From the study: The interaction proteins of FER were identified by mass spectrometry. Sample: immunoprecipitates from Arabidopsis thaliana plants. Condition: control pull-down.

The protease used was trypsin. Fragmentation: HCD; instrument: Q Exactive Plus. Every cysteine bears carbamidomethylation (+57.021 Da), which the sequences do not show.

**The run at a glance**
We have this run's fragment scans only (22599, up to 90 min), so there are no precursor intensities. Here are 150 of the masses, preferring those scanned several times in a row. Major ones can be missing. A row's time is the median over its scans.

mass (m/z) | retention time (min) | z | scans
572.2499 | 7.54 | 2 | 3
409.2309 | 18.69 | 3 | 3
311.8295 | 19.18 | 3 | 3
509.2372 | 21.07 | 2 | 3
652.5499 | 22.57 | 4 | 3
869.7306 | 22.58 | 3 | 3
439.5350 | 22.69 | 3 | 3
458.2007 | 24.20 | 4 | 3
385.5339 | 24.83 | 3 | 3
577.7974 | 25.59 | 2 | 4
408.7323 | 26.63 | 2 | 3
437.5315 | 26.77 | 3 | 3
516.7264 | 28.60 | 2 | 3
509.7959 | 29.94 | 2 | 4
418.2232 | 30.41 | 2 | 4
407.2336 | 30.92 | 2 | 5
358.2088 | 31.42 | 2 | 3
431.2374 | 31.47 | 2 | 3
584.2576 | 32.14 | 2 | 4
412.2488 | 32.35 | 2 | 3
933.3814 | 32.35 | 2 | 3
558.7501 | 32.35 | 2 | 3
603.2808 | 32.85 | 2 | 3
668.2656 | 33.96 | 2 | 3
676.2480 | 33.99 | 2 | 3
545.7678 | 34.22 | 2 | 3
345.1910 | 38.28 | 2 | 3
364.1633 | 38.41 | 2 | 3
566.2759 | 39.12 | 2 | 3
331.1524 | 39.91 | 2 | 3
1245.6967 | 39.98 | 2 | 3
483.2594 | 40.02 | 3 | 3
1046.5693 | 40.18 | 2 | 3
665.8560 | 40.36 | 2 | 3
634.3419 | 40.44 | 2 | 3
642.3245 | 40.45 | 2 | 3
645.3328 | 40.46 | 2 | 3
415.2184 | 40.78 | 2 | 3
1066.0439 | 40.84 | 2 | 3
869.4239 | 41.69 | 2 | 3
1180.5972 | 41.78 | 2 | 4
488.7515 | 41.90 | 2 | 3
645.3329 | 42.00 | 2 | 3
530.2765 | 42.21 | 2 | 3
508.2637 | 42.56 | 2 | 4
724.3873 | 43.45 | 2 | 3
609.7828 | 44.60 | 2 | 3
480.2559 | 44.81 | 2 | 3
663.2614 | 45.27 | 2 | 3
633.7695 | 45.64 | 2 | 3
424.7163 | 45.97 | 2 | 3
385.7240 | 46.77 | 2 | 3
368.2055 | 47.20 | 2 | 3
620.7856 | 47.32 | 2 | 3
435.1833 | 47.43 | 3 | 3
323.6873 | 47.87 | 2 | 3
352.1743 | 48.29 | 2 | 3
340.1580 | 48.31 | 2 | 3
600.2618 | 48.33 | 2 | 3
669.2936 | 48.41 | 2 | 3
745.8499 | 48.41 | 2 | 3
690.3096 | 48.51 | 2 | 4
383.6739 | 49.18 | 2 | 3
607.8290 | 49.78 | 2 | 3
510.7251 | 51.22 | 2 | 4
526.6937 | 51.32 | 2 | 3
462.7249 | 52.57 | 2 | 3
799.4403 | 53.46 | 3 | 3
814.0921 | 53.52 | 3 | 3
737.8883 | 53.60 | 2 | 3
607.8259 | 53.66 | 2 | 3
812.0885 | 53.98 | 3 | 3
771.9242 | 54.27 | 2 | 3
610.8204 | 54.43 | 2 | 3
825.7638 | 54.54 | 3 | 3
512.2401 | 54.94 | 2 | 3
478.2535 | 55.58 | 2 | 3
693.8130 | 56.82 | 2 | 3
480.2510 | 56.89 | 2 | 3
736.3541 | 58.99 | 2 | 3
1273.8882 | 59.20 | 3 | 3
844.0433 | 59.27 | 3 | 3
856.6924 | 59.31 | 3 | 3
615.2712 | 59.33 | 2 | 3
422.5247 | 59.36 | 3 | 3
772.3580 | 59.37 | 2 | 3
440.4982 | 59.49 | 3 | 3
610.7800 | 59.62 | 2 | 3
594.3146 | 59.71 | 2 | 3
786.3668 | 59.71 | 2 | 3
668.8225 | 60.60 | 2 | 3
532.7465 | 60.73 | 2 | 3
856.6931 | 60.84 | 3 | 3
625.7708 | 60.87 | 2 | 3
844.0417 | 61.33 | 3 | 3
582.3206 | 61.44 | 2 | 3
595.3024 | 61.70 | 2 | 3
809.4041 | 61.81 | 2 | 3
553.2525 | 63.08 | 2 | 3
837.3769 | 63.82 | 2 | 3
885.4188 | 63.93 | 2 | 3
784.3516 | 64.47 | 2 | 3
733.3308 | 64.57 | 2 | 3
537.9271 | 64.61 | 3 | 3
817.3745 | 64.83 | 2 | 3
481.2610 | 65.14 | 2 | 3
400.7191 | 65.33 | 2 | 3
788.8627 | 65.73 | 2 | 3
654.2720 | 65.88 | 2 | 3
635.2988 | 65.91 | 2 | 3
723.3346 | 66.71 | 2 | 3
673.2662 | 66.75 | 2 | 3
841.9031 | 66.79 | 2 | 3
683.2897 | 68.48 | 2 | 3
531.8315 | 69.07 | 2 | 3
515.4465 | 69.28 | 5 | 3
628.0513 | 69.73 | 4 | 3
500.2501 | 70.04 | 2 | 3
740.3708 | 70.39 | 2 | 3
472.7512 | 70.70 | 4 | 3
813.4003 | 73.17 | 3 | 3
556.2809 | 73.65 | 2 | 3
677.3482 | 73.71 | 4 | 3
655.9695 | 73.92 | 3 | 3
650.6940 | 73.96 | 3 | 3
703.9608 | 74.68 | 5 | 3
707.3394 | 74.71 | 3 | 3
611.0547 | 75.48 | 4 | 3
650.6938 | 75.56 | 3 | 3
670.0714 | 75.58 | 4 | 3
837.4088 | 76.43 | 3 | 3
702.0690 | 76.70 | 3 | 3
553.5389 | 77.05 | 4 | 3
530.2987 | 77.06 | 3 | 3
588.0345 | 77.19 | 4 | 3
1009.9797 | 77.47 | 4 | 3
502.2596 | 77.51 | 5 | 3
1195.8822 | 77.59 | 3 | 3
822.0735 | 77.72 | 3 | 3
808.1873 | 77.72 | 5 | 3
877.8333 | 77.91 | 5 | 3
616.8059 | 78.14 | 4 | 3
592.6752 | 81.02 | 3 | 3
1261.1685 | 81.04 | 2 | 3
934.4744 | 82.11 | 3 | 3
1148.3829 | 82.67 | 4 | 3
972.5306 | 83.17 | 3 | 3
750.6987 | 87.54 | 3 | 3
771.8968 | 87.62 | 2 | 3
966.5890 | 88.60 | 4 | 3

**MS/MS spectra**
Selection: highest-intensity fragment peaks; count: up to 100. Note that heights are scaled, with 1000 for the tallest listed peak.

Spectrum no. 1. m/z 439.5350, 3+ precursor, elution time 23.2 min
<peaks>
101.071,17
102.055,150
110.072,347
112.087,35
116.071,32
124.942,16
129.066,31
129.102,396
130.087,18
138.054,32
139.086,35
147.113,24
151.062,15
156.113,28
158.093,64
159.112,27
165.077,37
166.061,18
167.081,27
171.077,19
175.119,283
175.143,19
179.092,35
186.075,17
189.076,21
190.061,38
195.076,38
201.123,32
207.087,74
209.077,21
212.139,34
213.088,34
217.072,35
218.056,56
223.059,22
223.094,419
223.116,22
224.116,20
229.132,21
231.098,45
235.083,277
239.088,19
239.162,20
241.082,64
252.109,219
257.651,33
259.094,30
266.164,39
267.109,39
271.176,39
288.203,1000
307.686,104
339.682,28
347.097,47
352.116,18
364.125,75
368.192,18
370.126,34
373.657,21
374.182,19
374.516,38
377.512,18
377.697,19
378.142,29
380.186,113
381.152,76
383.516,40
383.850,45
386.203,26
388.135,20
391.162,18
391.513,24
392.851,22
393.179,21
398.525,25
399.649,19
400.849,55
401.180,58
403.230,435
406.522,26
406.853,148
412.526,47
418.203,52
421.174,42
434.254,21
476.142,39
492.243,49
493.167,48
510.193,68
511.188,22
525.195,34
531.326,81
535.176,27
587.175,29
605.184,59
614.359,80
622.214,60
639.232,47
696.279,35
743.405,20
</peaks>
Call: NHEEEM(+15.99)KDLR
Match confidence: very strong
Source protein: Keratin, type I cytoskeletal 10 (KRT10, P13645, Homo sapiens) (or a close relative), a common contaminant
Fragment assignments:
175.119 y1 +R
288.203 y2 +L
403.230 y3 +D
531.326 y4 +K
266.164 y4^2
339.682 y5^2 +M(+15.99)
252.109 b2 +NH
381.152 b3 +E
510.193 b4 +E
639.232 b5 +E
158.093 y1-NH3
271.176 y2-NH3
386.203 y3-NH3
257.651 y4-NH3^2
614.359 y5-CH4SO
307.686 y5-CH4SO^2
743.405 y6-CH4SO
235.083 b2-NH3
364.125 b3-NH3
493.167 b4-NH3
622.214 b5-NH3
224.116 a2
418.203 parent-CH4SO^3
231.098 EE-CO internal
241.082 EE-H2O internal
259.094 EE internal
267.109 HE internal
370.126 EEE-H2O internal
388.135 EEE internal
391.162 M(+15.99)KD internal
525.195 HEEE internal
102.055 Imm-E
110.072 Imm-H
112.087 Imm-R-NH3

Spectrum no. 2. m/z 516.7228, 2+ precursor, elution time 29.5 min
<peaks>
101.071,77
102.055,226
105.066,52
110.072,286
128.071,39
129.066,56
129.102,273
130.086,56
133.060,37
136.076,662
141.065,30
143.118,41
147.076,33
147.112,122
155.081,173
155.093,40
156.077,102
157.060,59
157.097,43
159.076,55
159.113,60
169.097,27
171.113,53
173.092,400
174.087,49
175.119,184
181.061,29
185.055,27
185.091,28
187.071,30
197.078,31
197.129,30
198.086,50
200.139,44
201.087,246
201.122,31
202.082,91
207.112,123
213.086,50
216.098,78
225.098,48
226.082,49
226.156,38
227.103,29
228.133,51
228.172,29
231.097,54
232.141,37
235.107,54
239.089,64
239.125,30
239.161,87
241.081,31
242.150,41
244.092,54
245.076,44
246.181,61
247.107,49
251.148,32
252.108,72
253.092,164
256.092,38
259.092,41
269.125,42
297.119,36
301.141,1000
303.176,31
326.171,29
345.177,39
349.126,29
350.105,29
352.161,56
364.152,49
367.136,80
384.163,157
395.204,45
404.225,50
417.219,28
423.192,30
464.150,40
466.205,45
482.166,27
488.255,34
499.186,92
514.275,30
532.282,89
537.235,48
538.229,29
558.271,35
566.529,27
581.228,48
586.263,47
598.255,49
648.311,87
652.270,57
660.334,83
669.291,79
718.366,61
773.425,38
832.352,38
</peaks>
Call: AEYAVDHNN
Match confidence: very strong
Source protein: Protein TOC75-3, chloroplastic (TOC75-3, Q9STE8)
Fragment assignments:
133.060 y1 +N
247.107 y2 +N
384.163 y3 +H
499.186 y4 +D
598.255 y5 +V
669.291 y6 +A
832.352 y7 +Y
201.087 b2 +AE
364.152 b3 +Y
367.136 y3-NH3
482.166 y4-NH3
581.228 y5-NH3
652.270 y6-NH3
173.092 a2
352.161 VDH internal
466.205 VDHN internal
102.055 Imm-E
110.072 Imm-H
136.076 Imm-Y

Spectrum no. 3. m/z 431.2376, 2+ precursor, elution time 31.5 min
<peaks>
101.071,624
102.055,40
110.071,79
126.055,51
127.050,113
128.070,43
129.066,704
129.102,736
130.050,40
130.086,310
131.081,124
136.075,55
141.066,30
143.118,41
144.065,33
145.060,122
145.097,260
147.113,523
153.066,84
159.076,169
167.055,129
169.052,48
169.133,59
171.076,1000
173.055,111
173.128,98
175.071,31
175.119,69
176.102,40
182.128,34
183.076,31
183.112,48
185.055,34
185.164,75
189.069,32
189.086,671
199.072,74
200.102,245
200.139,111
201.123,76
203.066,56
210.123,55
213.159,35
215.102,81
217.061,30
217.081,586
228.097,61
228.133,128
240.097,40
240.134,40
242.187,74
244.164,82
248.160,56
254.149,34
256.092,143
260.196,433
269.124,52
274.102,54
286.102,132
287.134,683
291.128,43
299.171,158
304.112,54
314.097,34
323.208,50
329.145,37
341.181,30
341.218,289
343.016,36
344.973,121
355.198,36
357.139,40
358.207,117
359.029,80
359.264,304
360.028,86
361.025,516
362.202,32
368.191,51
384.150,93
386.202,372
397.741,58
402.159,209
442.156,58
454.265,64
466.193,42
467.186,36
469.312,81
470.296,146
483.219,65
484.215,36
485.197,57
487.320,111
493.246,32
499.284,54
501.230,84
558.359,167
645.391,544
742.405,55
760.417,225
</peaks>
Call: TDSAQVLK
Match confidence: very strong
Source protein: Ribulose bisphosphate carboxylase small subunit 1A, chloroplastic (RBCS-1A, P10795) (or a close relative)
Fragment assignments:
147.113 y1 +K
260.196 y2 +L
359.264 y3 +V
487.320 y4 +Q
244.164 y4^2
558.359 y5 +A
645.391 y6 +S
760.417 y7 +D
217.081 b2 +TD
304.112 b3 +S
129.102 y1-H2O
130.086 y1-NH3
242.187 y2-H2O
469.312 y4-H2O
470.296 y4-NH3
742.405 y7-H2O
199.072 b2-H2O
286.102 b3-H2O
357.139 b4-H2O
485.197 b5-H2O
189.086 a2
256.092 DSA-H2O internal
269.124 SAQ-H2O internal
274.102 DSA internal
287.134 SAQ internal
299.171 AQV internal
341.218 QVL internal
386.202 SAQV internal
402.159 DSAQ internal
101.071 Imm-Q

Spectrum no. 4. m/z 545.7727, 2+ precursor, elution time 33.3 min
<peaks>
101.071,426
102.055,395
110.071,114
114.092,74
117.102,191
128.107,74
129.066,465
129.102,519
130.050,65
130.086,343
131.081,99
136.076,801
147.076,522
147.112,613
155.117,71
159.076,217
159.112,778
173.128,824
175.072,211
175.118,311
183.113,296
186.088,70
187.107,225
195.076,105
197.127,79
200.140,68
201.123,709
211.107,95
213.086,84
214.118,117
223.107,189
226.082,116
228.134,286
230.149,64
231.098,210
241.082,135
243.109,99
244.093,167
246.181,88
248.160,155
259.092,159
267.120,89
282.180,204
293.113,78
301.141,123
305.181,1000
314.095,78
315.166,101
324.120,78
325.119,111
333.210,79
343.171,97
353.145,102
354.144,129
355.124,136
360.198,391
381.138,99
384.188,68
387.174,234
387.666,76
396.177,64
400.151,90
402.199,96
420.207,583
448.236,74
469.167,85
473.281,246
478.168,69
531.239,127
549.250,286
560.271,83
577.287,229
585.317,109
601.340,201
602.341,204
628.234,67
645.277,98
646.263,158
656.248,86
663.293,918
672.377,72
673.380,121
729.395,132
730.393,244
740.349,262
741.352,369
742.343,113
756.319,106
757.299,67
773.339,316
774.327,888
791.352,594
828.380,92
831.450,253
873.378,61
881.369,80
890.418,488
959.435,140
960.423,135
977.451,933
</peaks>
Call: ISVQNEDGTK
Match confidence: very strong
Source protein: rRNA 2'-O-methyltransferase fibrillarin 1 (FIB1, Q9FEF8) (or a close relative)
Fragment assignments:
147.112 y1 +K
248.160 y2 +T
305.181 y3 +G
420.207 y4 +D
549.250 y5 +E
663.293 y6 +N
791.352 y7 +Q
396.177 y7^2
890.418 y8 +V
977.451 y9 +S
201.123 b2 +IS
129.102 y1-H2O
130.086 y1-NH3
230.149 y2-H2O
402.199 y4-H2O
531.239 y5-H2O
645.277 y6-H2O
646.263 y6-NH3
773.339 y7-H2O
774.327 y7-NH3
387.174 y7-H2O^2
387.666 y7-NH3^2
959.435 y9-H2O
960.423 y9-NH3
183.113 b2-H2O
282.180 b3-H2O
173.128 a2
131.081 GT-CO internal
159.076 GT internal
159.112 SV-CO internal
187.107 SV internal
200.140 VQ-CO internal
226.082 NE-H2O internal
228.134 VQ internal
243.109 QN internal
244.093 NE internal
315.166 SVQ internal
101.071 Imm-Q
102.055 Imm-E

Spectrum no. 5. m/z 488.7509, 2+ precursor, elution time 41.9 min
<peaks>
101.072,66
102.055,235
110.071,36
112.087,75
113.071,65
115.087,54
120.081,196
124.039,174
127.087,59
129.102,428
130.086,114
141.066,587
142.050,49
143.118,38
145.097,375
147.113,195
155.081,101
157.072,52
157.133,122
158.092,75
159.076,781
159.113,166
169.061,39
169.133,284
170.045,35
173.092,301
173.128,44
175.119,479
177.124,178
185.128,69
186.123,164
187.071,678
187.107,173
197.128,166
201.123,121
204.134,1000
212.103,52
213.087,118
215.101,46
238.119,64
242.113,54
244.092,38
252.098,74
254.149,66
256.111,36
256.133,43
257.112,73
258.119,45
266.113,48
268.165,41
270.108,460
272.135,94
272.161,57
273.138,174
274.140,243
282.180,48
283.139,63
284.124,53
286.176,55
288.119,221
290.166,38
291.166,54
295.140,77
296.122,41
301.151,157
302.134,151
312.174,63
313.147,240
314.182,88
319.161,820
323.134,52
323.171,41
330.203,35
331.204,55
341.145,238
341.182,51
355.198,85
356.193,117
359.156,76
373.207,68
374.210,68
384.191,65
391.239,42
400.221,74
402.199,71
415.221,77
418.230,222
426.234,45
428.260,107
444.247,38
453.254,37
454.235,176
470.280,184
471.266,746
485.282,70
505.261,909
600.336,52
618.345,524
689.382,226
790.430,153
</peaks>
Call: GETAISVDGK
Match confidence: very strong
Source protein: Glyceraldehyde-3-phosphate dehydrogenase GAPA1, chloroplastic (GAPA1, P25856)
Fragment assignments:
147.113 y1 +K
204.134 y2 +G
319.161 y3 +D
418.230 y4 +V
505.261 y5 +S
618.345 y6 +I
689.382 y7 +A
790.430 y8 +T
187.071 b2 +GE
288.119 b3 +T
359.156 b4 +A
129.102 y1-H2O
130.086 y1-NH3
186.123 y2-H2O
187.107 y2-NH3
301.151 y3-H2O
302.134 y3-NH3
400.221 y4-H2O
600.336 y6-H2O
169.061 b2-H2O
270.108 b3-H2O
341.145 b4-H2O
159.076 a2
145.097 TA-CO internal
155.081 TA-H2O internal
157.133 AI-CO internal
173.092 TA internal
173.128 IS-CO internal
185.128 AI internal
201.123 IS internal
215.101 VD internal
254.149 AIS-H2O internal
268.165 TAI-H2O internal
272.161 AIS internal
286.176 TAI internal
373.207 TAIS internal
415.221 ETAI internal
102.055 Imm-E

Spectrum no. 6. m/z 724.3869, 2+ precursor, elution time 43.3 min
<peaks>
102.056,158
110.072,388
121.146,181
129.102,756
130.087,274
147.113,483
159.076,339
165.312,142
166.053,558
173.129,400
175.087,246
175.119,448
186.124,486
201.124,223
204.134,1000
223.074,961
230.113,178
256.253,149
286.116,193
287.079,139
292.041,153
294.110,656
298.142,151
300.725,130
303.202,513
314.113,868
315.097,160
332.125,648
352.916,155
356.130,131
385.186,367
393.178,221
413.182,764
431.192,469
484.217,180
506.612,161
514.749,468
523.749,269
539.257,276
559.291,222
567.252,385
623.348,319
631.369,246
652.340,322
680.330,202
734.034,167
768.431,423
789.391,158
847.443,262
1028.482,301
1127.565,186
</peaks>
Call: LSGGDHIHAGTVVGK
Match confidence: very strong
Source protein: Ribulose bisphosphate carboxylase large chain (rbcL, O03042)
Fragment assignments:
147.113 y1 +K
204.134 y2 +G
303.202 y3 +V
631.369 y7
768.431 y8 +H
201.124 b2 +LS
567.252 b6
680.330 b7 +I
523.749 b11^2
129.102 y1-H2O
130.087 y1-NH3
186.124 y2-H2O
1028.482 b11-H2O
514.749 b11-H2O^2
1127.565 b12-H2O
173.129 a2
539.257 a6
652.340 a7
230.113 AGT internal
110.072 Imm-H

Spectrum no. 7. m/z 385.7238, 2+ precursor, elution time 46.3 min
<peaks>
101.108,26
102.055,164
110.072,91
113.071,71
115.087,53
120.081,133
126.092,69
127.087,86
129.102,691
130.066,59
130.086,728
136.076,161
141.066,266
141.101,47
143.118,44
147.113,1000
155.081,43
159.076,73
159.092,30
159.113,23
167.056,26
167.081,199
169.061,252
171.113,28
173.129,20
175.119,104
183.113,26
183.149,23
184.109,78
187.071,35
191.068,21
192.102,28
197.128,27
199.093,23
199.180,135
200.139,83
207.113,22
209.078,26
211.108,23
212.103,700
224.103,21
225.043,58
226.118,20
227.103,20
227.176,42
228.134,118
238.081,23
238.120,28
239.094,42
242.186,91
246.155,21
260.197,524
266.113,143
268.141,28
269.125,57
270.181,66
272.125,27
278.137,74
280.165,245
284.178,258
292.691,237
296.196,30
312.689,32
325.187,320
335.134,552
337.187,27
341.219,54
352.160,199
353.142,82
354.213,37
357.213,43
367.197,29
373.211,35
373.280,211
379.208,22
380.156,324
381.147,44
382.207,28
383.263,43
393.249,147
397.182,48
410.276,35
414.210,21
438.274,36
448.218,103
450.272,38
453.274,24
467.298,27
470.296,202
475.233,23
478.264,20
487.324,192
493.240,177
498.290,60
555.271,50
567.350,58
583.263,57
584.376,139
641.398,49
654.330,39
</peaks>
Call: EGPNLLK
Match confidence: very strong
Source protein: Photosystem I reaction center subunit II-1, chloroplastic (psaD1, Q9S7H1) (or a close relative)
Fragment assignments:
147.113 y1 +K
260.197 y2 +L
373.280 y3 +L
487.324 y4 +N
584.376 y5 +P
292.691 y5^2
641.398 y6 +G
187.071 b2 +EG
129.102 y1-H2O
130.086 y1-NH3
242.186 y2-H2O
470.296 y4-NH3
567.350 y5-NH3
284.178 y5-NH3^2
312.689 y6-NH3^2
169.061 b2-H2O
266.113 b3-H2O
380.156 b4-H2O
493.240 b5-H2O
102.055 a1
159.076 a2
127.087 GP-CO internal
155.081 GP internal
184.109 PN-CO internal
199.180 LL-CO internal
200.139 NL-CO internal
212.103 PN internal
227.176 LL internal
228.134 NL internal
269.125 GPN internal
325.187 PNL internal
341.219 NLL internal
382.207 GPNL internal
101.108 Imm-K

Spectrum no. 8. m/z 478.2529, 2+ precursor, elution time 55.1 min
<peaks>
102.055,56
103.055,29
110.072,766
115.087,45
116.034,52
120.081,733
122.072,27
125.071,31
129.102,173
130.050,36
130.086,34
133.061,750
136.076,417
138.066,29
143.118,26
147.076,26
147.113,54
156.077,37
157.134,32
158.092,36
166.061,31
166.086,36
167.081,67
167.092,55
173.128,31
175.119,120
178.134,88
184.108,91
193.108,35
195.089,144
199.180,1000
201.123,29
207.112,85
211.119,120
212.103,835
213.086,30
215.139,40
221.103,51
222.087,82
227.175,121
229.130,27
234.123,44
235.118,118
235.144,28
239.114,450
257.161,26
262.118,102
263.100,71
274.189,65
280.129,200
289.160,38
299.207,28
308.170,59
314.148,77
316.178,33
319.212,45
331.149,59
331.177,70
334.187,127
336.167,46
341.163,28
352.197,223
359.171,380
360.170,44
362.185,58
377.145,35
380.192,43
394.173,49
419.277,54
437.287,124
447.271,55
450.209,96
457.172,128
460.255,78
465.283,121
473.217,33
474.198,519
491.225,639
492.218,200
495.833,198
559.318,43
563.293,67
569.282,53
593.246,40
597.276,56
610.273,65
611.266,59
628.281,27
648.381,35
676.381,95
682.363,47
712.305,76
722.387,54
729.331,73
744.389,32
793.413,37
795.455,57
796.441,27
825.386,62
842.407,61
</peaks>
Call: IITHPNFN
Match confidence: very strong
Source protein: Trypsin (P00761, Sus scrofa), a common contaminant
Fragment assignments:
133.061 y1 +N
280.129 y2 +F
394.173 y3 +N
491.225 y4 +P
628.281 y5 +H
729.331 y6 +T
842.407 y7 +I
227.175 b2 +II
465.283 b4 +TH
676.381 b6 +PN
116.034 y1-NH3
262.118 y2-H2O
263.100 y2-NH3
377.145 y3-NH3
473.217 y4-H2O
474.198 y4-NH3
712.305 y6-NH3
825.386 y7-NH3
447.271 b4-H2O
199.180 a2
437.287 a4
648.381 a6
184.108 PN-CO internal
211.119 TH-CO internal
212.103 PN internal
215.139 IT internal
221.103 TH-H2O internal
235.118 HP internal
239.114 TH internal
334.187 ITH-H2O internal
336.167 THP internal
352.197 ITH internal
359.171 PNF internal
450.209 THPN internal
110.072 Imm-H
120.081 Imm-F

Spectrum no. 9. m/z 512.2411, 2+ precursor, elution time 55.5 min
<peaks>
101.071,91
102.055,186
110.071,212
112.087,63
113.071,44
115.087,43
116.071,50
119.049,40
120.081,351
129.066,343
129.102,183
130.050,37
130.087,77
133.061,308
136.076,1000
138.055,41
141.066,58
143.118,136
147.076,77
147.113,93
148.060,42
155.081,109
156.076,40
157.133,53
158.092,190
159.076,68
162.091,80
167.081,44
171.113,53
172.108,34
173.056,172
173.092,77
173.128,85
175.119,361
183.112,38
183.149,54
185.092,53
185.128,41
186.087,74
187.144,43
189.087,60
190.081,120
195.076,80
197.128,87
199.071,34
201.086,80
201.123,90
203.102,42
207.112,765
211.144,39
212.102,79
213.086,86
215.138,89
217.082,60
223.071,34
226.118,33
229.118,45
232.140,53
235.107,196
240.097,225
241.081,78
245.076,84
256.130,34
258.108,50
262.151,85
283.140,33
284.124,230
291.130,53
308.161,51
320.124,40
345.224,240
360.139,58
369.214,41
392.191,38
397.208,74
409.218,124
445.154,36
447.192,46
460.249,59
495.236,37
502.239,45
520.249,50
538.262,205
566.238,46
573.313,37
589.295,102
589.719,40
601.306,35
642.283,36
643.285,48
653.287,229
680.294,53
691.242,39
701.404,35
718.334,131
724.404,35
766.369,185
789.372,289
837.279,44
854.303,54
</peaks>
Call: SFAEEDIGR
Match confidence: very strong
Source protein: Exocyst complex component SEC10b (SEC10b, X5JB51) (or a close relative)
Fragment assignments:
175.119 y1 +R
232.140 y2 +G
345.224 y3 +I
460.249 y4 +D
589.295 y5 +E
718.334 y6 +E
789.372 y7 +A
235.107 b2 +SF
158.092 y1-NH3
207.112 a2
445.154 AEED internal
102.055 Imm-E
112.087 Imm-R-NH3
120.081 Imm-F

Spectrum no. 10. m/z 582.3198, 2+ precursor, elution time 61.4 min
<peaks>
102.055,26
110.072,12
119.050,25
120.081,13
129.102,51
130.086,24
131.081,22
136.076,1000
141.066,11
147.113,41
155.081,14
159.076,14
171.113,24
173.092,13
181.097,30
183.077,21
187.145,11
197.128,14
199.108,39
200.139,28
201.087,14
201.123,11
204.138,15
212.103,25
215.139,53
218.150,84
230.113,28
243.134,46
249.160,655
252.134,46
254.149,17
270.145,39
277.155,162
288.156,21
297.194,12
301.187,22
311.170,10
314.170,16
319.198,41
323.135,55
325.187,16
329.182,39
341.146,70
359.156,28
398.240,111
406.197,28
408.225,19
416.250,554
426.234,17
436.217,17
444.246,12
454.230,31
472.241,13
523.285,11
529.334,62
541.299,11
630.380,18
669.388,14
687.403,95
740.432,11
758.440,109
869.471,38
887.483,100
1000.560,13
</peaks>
Call: YLEAGTLPTAK
Match confidence: very strong
Source protein: ATP synthase gamma chain 1, chloroplastic (ATPC1, Q01908)
Fragment assignments:
147.113 y1 +K
218.150 y2 +A
319.198 y3 +T
416.250 y4 +P
529.334 y5 +L
630.380 y6 +T
687.403 y7 +G
758.440 y8 +A
887.483 y9 +E
444.246 y9^2
1000.560 y10 +L
277.155 b2 +YL
406.197 b3 +E
129.102 y1-H2O
130.086 y1-NH3
200.139 y2-H2O
201.123 y2-NH3
301.187 y3-H2O
398.240 y4-H2O
669.388 y7-H2O
740.432 y8-H2O
869.471 y9-H2O
249.160 a2
131.081 GT-CO internal
141.066 GT-H2O internal
155.081 TA-H2O internal
159.076 GT internal
171.113 PT-CO internal
173.092 TA internal
181.097 PT-H2O internal
183.077 EA-H2O internal
187.145 TL-CO internal
197.128 TL-H2O internal
199.108 PT internal
201.087 EA internal
212.103 AGT-H2O internal
215.139 TL internal
230.113 AGT internal
243.134 LE internal
252.134 PTA-H2O internal
270.145 PTA internal
314.170 LEA internal
359.156 EAGT internal
102.055 Imm-E
136.076 Imm-Y

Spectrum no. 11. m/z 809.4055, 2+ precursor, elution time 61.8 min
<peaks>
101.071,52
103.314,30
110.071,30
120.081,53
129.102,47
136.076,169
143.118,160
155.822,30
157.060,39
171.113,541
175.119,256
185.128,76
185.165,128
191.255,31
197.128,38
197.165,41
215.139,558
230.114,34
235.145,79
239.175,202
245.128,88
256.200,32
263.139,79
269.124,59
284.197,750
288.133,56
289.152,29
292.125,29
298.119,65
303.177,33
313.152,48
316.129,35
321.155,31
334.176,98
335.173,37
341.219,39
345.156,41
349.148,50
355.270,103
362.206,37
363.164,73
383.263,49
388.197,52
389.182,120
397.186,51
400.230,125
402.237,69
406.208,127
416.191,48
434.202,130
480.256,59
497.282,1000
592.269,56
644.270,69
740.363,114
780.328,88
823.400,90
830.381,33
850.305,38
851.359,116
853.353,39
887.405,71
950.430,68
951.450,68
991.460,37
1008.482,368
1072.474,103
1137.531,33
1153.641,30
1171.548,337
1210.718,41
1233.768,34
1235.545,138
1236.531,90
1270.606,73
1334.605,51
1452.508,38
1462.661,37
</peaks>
Call: VALVYGQM(+15.99)NEPPGAR
Match confidence: very strong
Source protein: ATP synthase subunit beta, chloroplastic (atpB, P19366)
Fragment assignments:
175.119 y1 +R
303.177 y3 +GA
400.230 y4 +P
497.282 y5 +P
740.363 y7 +NE
887.405 y8 +M(+15.99)
1072.474 y10 +GQ
1235.545 y11 +Y
1334.605 y12 +V
171.113 b2 +VA
284.197 b3 +L
383.263 b4 +V
480.256 y5-NH3
823.400 y8-CH4SO
1008.482 y10-CH4SO
1171.548 y11-CH4SO
143.118 a2
256.200 a3
355.270 a4
185.128 AL internal
235.145 VY-CO internal
263.139 VY internal
349.148 YGQ internal
101.071 Imm-Q
136.076 Imm-Y

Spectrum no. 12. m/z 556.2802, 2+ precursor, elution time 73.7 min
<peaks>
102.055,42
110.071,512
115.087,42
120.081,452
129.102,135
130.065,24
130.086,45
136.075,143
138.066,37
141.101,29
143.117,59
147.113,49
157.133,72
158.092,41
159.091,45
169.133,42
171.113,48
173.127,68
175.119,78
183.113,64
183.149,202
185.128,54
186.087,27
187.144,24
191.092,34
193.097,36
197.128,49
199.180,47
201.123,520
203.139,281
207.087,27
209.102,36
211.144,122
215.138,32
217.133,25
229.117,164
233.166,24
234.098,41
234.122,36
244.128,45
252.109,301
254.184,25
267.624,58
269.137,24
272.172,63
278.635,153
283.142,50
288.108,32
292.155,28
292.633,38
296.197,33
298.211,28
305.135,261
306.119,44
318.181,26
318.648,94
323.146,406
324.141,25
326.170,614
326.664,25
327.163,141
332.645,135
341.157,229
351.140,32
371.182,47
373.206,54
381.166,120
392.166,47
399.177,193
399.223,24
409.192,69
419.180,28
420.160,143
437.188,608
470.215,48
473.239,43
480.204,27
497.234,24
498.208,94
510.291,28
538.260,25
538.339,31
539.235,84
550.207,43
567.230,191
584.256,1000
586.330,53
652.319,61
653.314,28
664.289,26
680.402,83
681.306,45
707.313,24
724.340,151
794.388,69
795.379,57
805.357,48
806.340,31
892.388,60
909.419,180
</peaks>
Call: NAHNFPLDLA
Match confidence: very strong
Source protein: Photosystem II protein D1 (psbA, P83755)
Fragment assignments:
203.139 y2 +LA
186.087 b2 +NA
323.146 b3 +H
437.188 b4 +N
584.256 b5 +F
292.633 b5^2
681.306 b6 +P
341.157 b6^2
794.388 b7 +L
909.419 b8 +D
185.128 y2-H2O
510.291 y5-H2O
305.135 b3-H2O
306.119 b3-NH3
419.180 b4-H2O
420.160 b4-NH3
567.230 b5-NH3
664.289 b6-NH3
332.645 b6-NH3^2
892.388 b8-NH3
158.092 a2
409.192 a4
653.314 a6
183.149 PL-CO internal
201.123 LD-CO internal
209.102 AH internal
211.144 PL internal
229.117 LD internal
252.109 HN internal
326.170 PLD internal
399.177 HNF internal
470.215 AHNF internal
473.239 FPLD internal
110.071 Imm-H
120.081 Imm-F

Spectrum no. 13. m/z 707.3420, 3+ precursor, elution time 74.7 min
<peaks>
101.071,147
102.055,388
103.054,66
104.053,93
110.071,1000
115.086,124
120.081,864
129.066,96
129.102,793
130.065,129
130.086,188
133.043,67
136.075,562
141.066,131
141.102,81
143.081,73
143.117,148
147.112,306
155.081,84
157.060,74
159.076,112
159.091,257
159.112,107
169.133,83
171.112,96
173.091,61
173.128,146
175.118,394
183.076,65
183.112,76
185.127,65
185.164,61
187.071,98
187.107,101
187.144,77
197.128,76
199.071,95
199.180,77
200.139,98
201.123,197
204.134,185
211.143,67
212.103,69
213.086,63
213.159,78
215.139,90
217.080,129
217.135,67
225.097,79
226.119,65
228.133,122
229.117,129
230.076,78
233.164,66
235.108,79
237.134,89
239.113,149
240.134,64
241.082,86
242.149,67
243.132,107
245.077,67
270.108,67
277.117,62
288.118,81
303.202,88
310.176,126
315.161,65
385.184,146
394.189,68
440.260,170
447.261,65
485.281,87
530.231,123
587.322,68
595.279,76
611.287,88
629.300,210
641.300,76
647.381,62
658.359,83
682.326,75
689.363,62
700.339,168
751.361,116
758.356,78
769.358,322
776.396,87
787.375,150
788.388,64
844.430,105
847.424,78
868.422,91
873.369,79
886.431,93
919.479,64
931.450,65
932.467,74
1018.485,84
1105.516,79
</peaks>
Call: HTFSGVASVESSSGEAFHVGK
Match confidence: very strong
Source protein: Alpha-2-HS-glycoprotein (AHSG, P12763, Bos taurus), a common contaminant
Fragment assignments:
147.112 y1 +K
204.134 y2 +G
303.202 y3 +V
440.260 y4 +H
587.322 y5 +F
658.359 y6 +A
844.430 y8 +GE
931.450 y9 +S
1018.485 y10 +S
1105.516 y11 +S
239.113 b2 +HT
530.231 b5 +FSG
629.300 b6 +V
315.161 b6^2
700.339 b7 +A
787.375 b8 +S
394.189 b8^2
886.431 b9 +V
595.279 b12^2 +ESS
129.102 y1-H2O
130.086 y1-NH3
187.107 y2-NH3
611.287 b6-H2O
682.326 b7-H2O
769.358 b8-H2O
385.184 b8-H2O^2
868.422 b9-H2O
228.133 GVA internal
102.055 Imm-E
110.071 Imm-H
120.081 Imm-F

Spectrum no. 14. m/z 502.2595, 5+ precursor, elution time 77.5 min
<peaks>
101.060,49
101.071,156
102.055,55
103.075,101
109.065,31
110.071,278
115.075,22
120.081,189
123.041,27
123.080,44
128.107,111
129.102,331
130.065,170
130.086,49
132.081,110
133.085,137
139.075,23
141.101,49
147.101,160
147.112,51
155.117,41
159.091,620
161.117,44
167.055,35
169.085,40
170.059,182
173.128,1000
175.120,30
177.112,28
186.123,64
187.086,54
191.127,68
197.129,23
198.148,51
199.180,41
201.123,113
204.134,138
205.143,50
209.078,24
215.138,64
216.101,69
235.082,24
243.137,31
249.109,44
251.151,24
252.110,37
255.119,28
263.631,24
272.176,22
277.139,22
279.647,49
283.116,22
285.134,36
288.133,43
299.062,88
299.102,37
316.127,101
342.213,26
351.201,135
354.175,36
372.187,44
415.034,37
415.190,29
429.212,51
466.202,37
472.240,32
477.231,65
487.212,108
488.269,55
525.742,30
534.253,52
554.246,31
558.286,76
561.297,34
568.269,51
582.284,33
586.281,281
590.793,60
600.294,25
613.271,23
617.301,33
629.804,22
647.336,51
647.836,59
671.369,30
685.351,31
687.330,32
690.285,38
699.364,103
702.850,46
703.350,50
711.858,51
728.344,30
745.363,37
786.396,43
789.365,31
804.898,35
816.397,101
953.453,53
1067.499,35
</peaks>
Call: TVGGKEDVIWELLNHAQEHFGK
Match confidence: very strong
Source protein: Serotransferrin (TF, Q29443, Bos taurus), a common contaminant
Fragment assignments:
147.112 y1 +K
204.134 y2 +G
351.201 y3 +F
617.301 y5 +EH
745.363 y6 +Q
816.397 y7 +A
953.453 y8 +H
477.231 y8^2
1067.499 y9 +N
534.253 y9^2
590.793 y10^2 +L
647.336 y11^2 +L
711.858 y12^2 +E
804.898 y13^2 +W
201.123 b2 +TV
687.330 b7
786.396 b8 +V
129.102 y1-H2O
130.086 y1-NH3
186.123 y2-H2O
525.742 y9-NH3^2
582.284 y10-NH3^2
702.850 y12-H2O^2
703.350 y12-NH3^2
173.128 a2
252.110 NH internal
285.134 HF internal
288.133 WE-CO internal
316.127 WE internal
342.213 VGGK internal
372.187 GGKE internal
429.212 IWE internal
466.202 HAQE internal
472.240 KEDV internal
101.071 Imm-Q
102.055 Imm-E
110.071 Imm-H
120.081 Imm-F
159.091 Imm-W
647.836 y11^2 iso1

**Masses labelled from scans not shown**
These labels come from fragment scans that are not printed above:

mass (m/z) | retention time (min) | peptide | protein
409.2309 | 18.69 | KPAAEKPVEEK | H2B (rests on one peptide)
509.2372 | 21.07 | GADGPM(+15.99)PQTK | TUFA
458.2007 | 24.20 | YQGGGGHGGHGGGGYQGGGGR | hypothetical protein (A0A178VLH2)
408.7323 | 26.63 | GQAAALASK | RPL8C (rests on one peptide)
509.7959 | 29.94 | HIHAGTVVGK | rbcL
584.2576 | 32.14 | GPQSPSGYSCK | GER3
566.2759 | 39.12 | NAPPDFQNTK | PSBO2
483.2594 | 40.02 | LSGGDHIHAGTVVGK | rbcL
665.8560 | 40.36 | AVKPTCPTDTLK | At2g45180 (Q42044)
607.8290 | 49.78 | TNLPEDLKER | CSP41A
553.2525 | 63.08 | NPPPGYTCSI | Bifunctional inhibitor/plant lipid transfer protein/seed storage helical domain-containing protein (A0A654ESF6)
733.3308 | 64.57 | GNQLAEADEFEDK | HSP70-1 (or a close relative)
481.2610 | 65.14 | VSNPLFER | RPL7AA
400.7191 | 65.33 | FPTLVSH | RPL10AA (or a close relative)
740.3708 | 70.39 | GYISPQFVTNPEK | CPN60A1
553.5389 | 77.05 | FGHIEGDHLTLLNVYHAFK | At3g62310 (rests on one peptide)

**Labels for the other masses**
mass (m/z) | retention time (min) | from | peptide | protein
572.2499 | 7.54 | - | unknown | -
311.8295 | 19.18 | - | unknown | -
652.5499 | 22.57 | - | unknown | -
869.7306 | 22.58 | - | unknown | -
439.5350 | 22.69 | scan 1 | NHEEEM(+15.99)KDLR | KRT10 of Homo sapiens (or a close relative), a contaminant
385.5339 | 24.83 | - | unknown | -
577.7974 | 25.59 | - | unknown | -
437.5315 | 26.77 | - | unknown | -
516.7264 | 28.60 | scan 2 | AEYAVDHNN | TOC75-3
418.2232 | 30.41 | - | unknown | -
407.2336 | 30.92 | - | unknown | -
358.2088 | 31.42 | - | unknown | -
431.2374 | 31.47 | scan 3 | TDSAQVLK | RBCS-1A (or a close relative)
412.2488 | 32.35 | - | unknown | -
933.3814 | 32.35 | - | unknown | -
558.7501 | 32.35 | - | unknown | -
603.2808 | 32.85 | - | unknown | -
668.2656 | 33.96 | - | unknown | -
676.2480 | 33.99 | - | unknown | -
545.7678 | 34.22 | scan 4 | ISVQNEDGTK | FIB1 (or a close relative)
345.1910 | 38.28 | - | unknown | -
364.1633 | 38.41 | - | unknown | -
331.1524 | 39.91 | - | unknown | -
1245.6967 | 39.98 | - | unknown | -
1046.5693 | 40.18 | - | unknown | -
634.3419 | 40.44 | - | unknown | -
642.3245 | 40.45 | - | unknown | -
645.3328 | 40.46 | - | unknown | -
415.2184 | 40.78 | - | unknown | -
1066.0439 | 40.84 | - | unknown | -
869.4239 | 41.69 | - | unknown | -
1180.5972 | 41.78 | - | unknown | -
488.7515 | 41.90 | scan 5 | GETAISVDGK | GAPA1
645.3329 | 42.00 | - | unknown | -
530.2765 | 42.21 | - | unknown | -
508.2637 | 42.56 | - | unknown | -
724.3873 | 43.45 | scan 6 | LSGGDHIHAGTVVGK | rbcL
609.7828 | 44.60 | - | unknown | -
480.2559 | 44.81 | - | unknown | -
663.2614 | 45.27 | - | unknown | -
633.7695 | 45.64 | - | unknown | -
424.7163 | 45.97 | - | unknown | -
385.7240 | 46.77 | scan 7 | EGPNLLK | psaD1 (or a close relative)
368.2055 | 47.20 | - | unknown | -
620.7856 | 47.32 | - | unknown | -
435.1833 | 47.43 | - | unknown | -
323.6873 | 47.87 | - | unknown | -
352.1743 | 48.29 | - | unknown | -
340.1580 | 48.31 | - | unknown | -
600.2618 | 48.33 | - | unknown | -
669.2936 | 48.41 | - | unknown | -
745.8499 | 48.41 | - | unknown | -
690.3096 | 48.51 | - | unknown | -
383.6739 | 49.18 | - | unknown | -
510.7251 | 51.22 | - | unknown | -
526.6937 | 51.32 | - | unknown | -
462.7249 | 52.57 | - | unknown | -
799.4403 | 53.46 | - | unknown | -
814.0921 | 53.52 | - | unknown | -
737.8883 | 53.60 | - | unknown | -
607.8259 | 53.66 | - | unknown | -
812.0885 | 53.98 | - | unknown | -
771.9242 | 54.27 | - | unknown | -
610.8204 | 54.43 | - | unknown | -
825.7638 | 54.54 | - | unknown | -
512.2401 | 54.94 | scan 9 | SFAEEDIGR | SEC10b (or a close relative)
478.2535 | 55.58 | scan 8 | IITHPNFN | Trypsin (P00761) of Sus scrofa, a contaminant
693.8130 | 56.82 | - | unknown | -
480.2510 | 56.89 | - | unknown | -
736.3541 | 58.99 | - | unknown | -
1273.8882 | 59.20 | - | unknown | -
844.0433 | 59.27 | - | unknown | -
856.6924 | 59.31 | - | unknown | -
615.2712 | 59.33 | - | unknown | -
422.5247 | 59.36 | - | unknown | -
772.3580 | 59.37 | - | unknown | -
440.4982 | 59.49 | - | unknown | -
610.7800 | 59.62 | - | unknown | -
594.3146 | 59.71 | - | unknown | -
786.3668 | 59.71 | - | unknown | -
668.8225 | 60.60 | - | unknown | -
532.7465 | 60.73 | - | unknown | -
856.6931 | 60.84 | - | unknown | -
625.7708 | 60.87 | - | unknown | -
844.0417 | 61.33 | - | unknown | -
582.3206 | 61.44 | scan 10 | YLEAGTLPTAK | ATPC1
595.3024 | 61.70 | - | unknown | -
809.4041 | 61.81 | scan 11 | VALVYGQM(+15.99)NEPPGAR | atpB
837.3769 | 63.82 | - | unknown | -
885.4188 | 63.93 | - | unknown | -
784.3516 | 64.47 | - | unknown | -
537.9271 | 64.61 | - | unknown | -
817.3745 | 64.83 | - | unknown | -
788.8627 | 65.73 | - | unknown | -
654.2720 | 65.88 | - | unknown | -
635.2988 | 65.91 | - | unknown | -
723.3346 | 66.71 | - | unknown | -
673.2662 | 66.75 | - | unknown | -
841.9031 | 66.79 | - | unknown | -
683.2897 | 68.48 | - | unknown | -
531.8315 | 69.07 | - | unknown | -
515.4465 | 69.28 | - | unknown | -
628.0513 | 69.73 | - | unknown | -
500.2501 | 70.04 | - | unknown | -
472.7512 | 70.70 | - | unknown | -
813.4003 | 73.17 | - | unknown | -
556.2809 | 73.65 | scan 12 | NAHNFPLDLA | psbA
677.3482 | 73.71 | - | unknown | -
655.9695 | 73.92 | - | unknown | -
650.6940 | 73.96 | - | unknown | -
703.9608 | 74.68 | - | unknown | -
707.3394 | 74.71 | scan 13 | HTFSGVASVESSSGEAFHVGK | AHSG of Bos taurus, a contaminant
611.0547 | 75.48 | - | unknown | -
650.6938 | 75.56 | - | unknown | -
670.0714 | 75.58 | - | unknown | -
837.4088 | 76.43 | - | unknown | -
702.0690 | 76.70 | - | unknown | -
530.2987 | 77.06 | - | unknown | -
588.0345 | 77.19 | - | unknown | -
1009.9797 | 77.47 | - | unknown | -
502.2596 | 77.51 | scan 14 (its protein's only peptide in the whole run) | TVGGKEDVIWELLNHAQEHFGK | TF of Bos taurus, a contaminant (rests on one peptide)
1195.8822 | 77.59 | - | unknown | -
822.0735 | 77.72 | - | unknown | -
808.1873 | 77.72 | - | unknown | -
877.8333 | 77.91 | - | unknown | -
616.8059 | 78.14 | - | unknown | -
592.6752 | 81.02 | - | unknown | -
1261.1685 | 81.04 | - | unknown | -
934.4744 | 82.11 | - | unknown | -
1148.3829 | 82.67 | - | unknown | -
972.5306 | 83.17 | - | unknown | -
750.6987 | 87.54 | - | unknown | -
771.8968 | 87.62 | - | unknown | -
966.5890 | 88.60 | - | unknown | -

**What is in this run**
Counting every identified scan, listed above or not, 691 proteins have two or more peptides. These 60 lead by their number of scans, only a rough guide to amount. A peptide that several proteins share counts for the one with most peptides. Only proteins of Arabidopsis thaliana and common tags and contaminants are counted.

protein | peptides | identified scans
Ribulose bisphosphate carboxylase large chain (rbcL, O03042) | 80 | 186
Keratin, type II cytoskeletal 1 (KRT1, P04264, Homo sapiens), a common contaminant | 56 | 85
Trypsin (P00761, Sus scrofa), a common contaminant | 33 | 60
ATP synthase subunit beta, chloroplastic (atpB, P19366) | 43 | 57
Elongation factor Tu, chloroplastic (TUFA, P17745) | 33 | 55
Keratin, type I cytoskeletal 10 (KRT10, P13645, Homo sapiens), a common contaminant | 34 | 53
Elongation factor 1-alpha 1 (A1, P0DH99) | 34 | 52
Ribulose bisphosphate carboxylase/oxygenase activase, chloroplastic (RCA, P10896) | 36 | 48
Alpha-2-HS-glycoprotein (AHSG, P12763, Bos taurus), a common contaminant | 4 | 40
Keratin, type II cytoskeletal 2 epidermal (KRT2, P35908, Homo sapiens), a common contaminant | 34 | 38
ATP synthase subunit alpha, chloroplastic (atpA, P56757) | 32 | 37
Keratin, type I cytoskeletal 9 (KRT9, P35527, Homo sapiens), a common contaminant | 27 | 37
Transketolase-1, chloroplastic (TKL-1, Q8RWV0) | 27 | 36
Ribulose bisphosphate carboxylase small subunit 1A, chloroplastic (RBCS-1A, P10795) | 25 | 36
Glyceraldehyde-3-phosphate dehydrogenase GAPA1, chloroplastic (GAPA1, P25856) | 26 | 35
Glyceraldehyde-3-phosphate dehydrogenase GAPC1, cytosolic (GAPC1, P25858) | 26 | 32
Chaperonin 60 subunit beta 1, chloroplastic (CPN60B1, P21240) | 25 | 32
Beta-glucosidase 23 (BGLU23, Q9SR37) | 21 | 31
Chlorophyll a-b binding protein 2, chloroplastic (LHCB1.1, P0CJ48) (or a close relative) | 17 | 30
Chaperone protein ClpC1, chloroplastic (CLPC1, Q9FI56) | 24 | 29
Oxygen-evolving enhancer protein 1-1, chloroplastic (PSBO1, P23321) | 23 | 28
Elongation factor 2 (LOS1, Q9ASR1) | 23 | 27
Large ribosomal subunit protein uL4z (RPL4A, Q9SF40) | 22 | 27
Heat shock 70 kDa protein 1 (HSP70-1, P22953) | 21 | 27
Photosystem II protein D1 (psbA, P83755) | 9 | 27
5-methyltetrahydropteroyltriglutamate--homocysteine methyltransferase 1 (MS1, O50008) | 21 | 26
Tubulin beta-3 chain (TUBB3, Q9ASR0) | 15 | 25
Fructose-bisphosphate aldolase 2, chloroplastic (FBA2, Q944G9) | 21 | 24
Beta carbonic anhydrase 2, chloroplastic (BCA2, P42737) | 19 | 24
Actin-8 (ACT8, Q96293) (or a close relative) | 16 | 23
Chloroplast stem-loop binding protein of 41 kDa b, chloroplastic (CSP41B, Q9SA52) | 20 | 22
Large ribosomal subunit protein uL3z (ARP1, P17094) | 17 | 22
Fructose-bisphosphate aldolase 8, cytosolic (FBA8, Q9LF98) | 18 | 21
Photosystem II CP43 reaction center protein (psbC, P56778) | 16 | 21
ATPase 1, plasma membrane-type (AHA1, P20649) | 18 | 20
Chlorophyll a-b binding protein CP26, chloroplastic (LHCB5, Q9XF89) | 17 | 20
Catalase-3 (CAT3, Q42547) | 17 | 20
Albumin (ALB, P02769, Bos taurus), a common contaminant | 8 | 20
Phosphoglycerate kinase 1, chloroplastic (PGK1, Q9LD57) | 19 | 19
Heat shock protein 90-2 (HSP90-2, P55737) (or a close relative) | 17 | 19
Tubulin alpha-2 chain (TUBA2, B9DGT7) | 14 | 19
V-type proton ATPase subunit B3 (VHA-B3, Q8W4E2) (or a close relative) | 14 | 19
Glyceraldehyde-3-phosphate dehydrogenase GAPB, chloroplastic (GAPB, P25857) | 17 | 18
Cellulose synthase (AT9943_LOCUS21233, A0A7G2FHE6) | 15 | 18
ATP synthase gamma chain 1, chloroplastic (ATPC1, Q01908) | 13 | 18
Small ribosomal subunit protein eS4z (RPS4A, Q93VH9) (or a close relative) | 14 | 17
Small ribosomal subunit protein uS8z/uS8w (RPS15AA, P42798) | 8 | 17
Heat shock 70 kDa protein 6, chloroplastic (HSP70-6, Q9STW6) | 14 | 16
Ferredoxin-dependent glutamate synthase 1, chloroplastic/mitochondrial (GLU1, Q9ZNZ7) | 14 | 16
Photosystem II CP47 reaction center protein (psbB, P56777) | 13 | 16
Glutamine synthetase, chloroplastic/mitochondrial (GLN2, Q43127) | 12 | 16
Large ribosomal subunit protein uL2z (RPL8A, P46286) | 12 | 16
ADP,ATP carrier protein 1, mitochondrial (AAC1, P31167) | 10 | 16
Chaperonin 60 subunit alpha 1, chloroplastic (CPN60A1, P21238) | 14 | 15
ATP synthase subunit alpha, mitochondrial (ATPA, P92549) | 12 | 15
Photosystem I P700 chlorophyll a apoprotein A1 (psaA, P56766) | 12 | 15
Large ribosomal subunit protein uL30x (RPL7C, P60039) | 11 | 15
Adenosylhomocysteinase 1 (SAHH1, O23255) | 13 | 14
DEAD-box ATP-dependent RNA helicase 3, chloroplastic (RH3, Q8L7S8) | 12 | 14
Glycine dehydrogenase (decarboxylating) 1, mitochondrial (GLDP1, Q94B78) | 12 | 14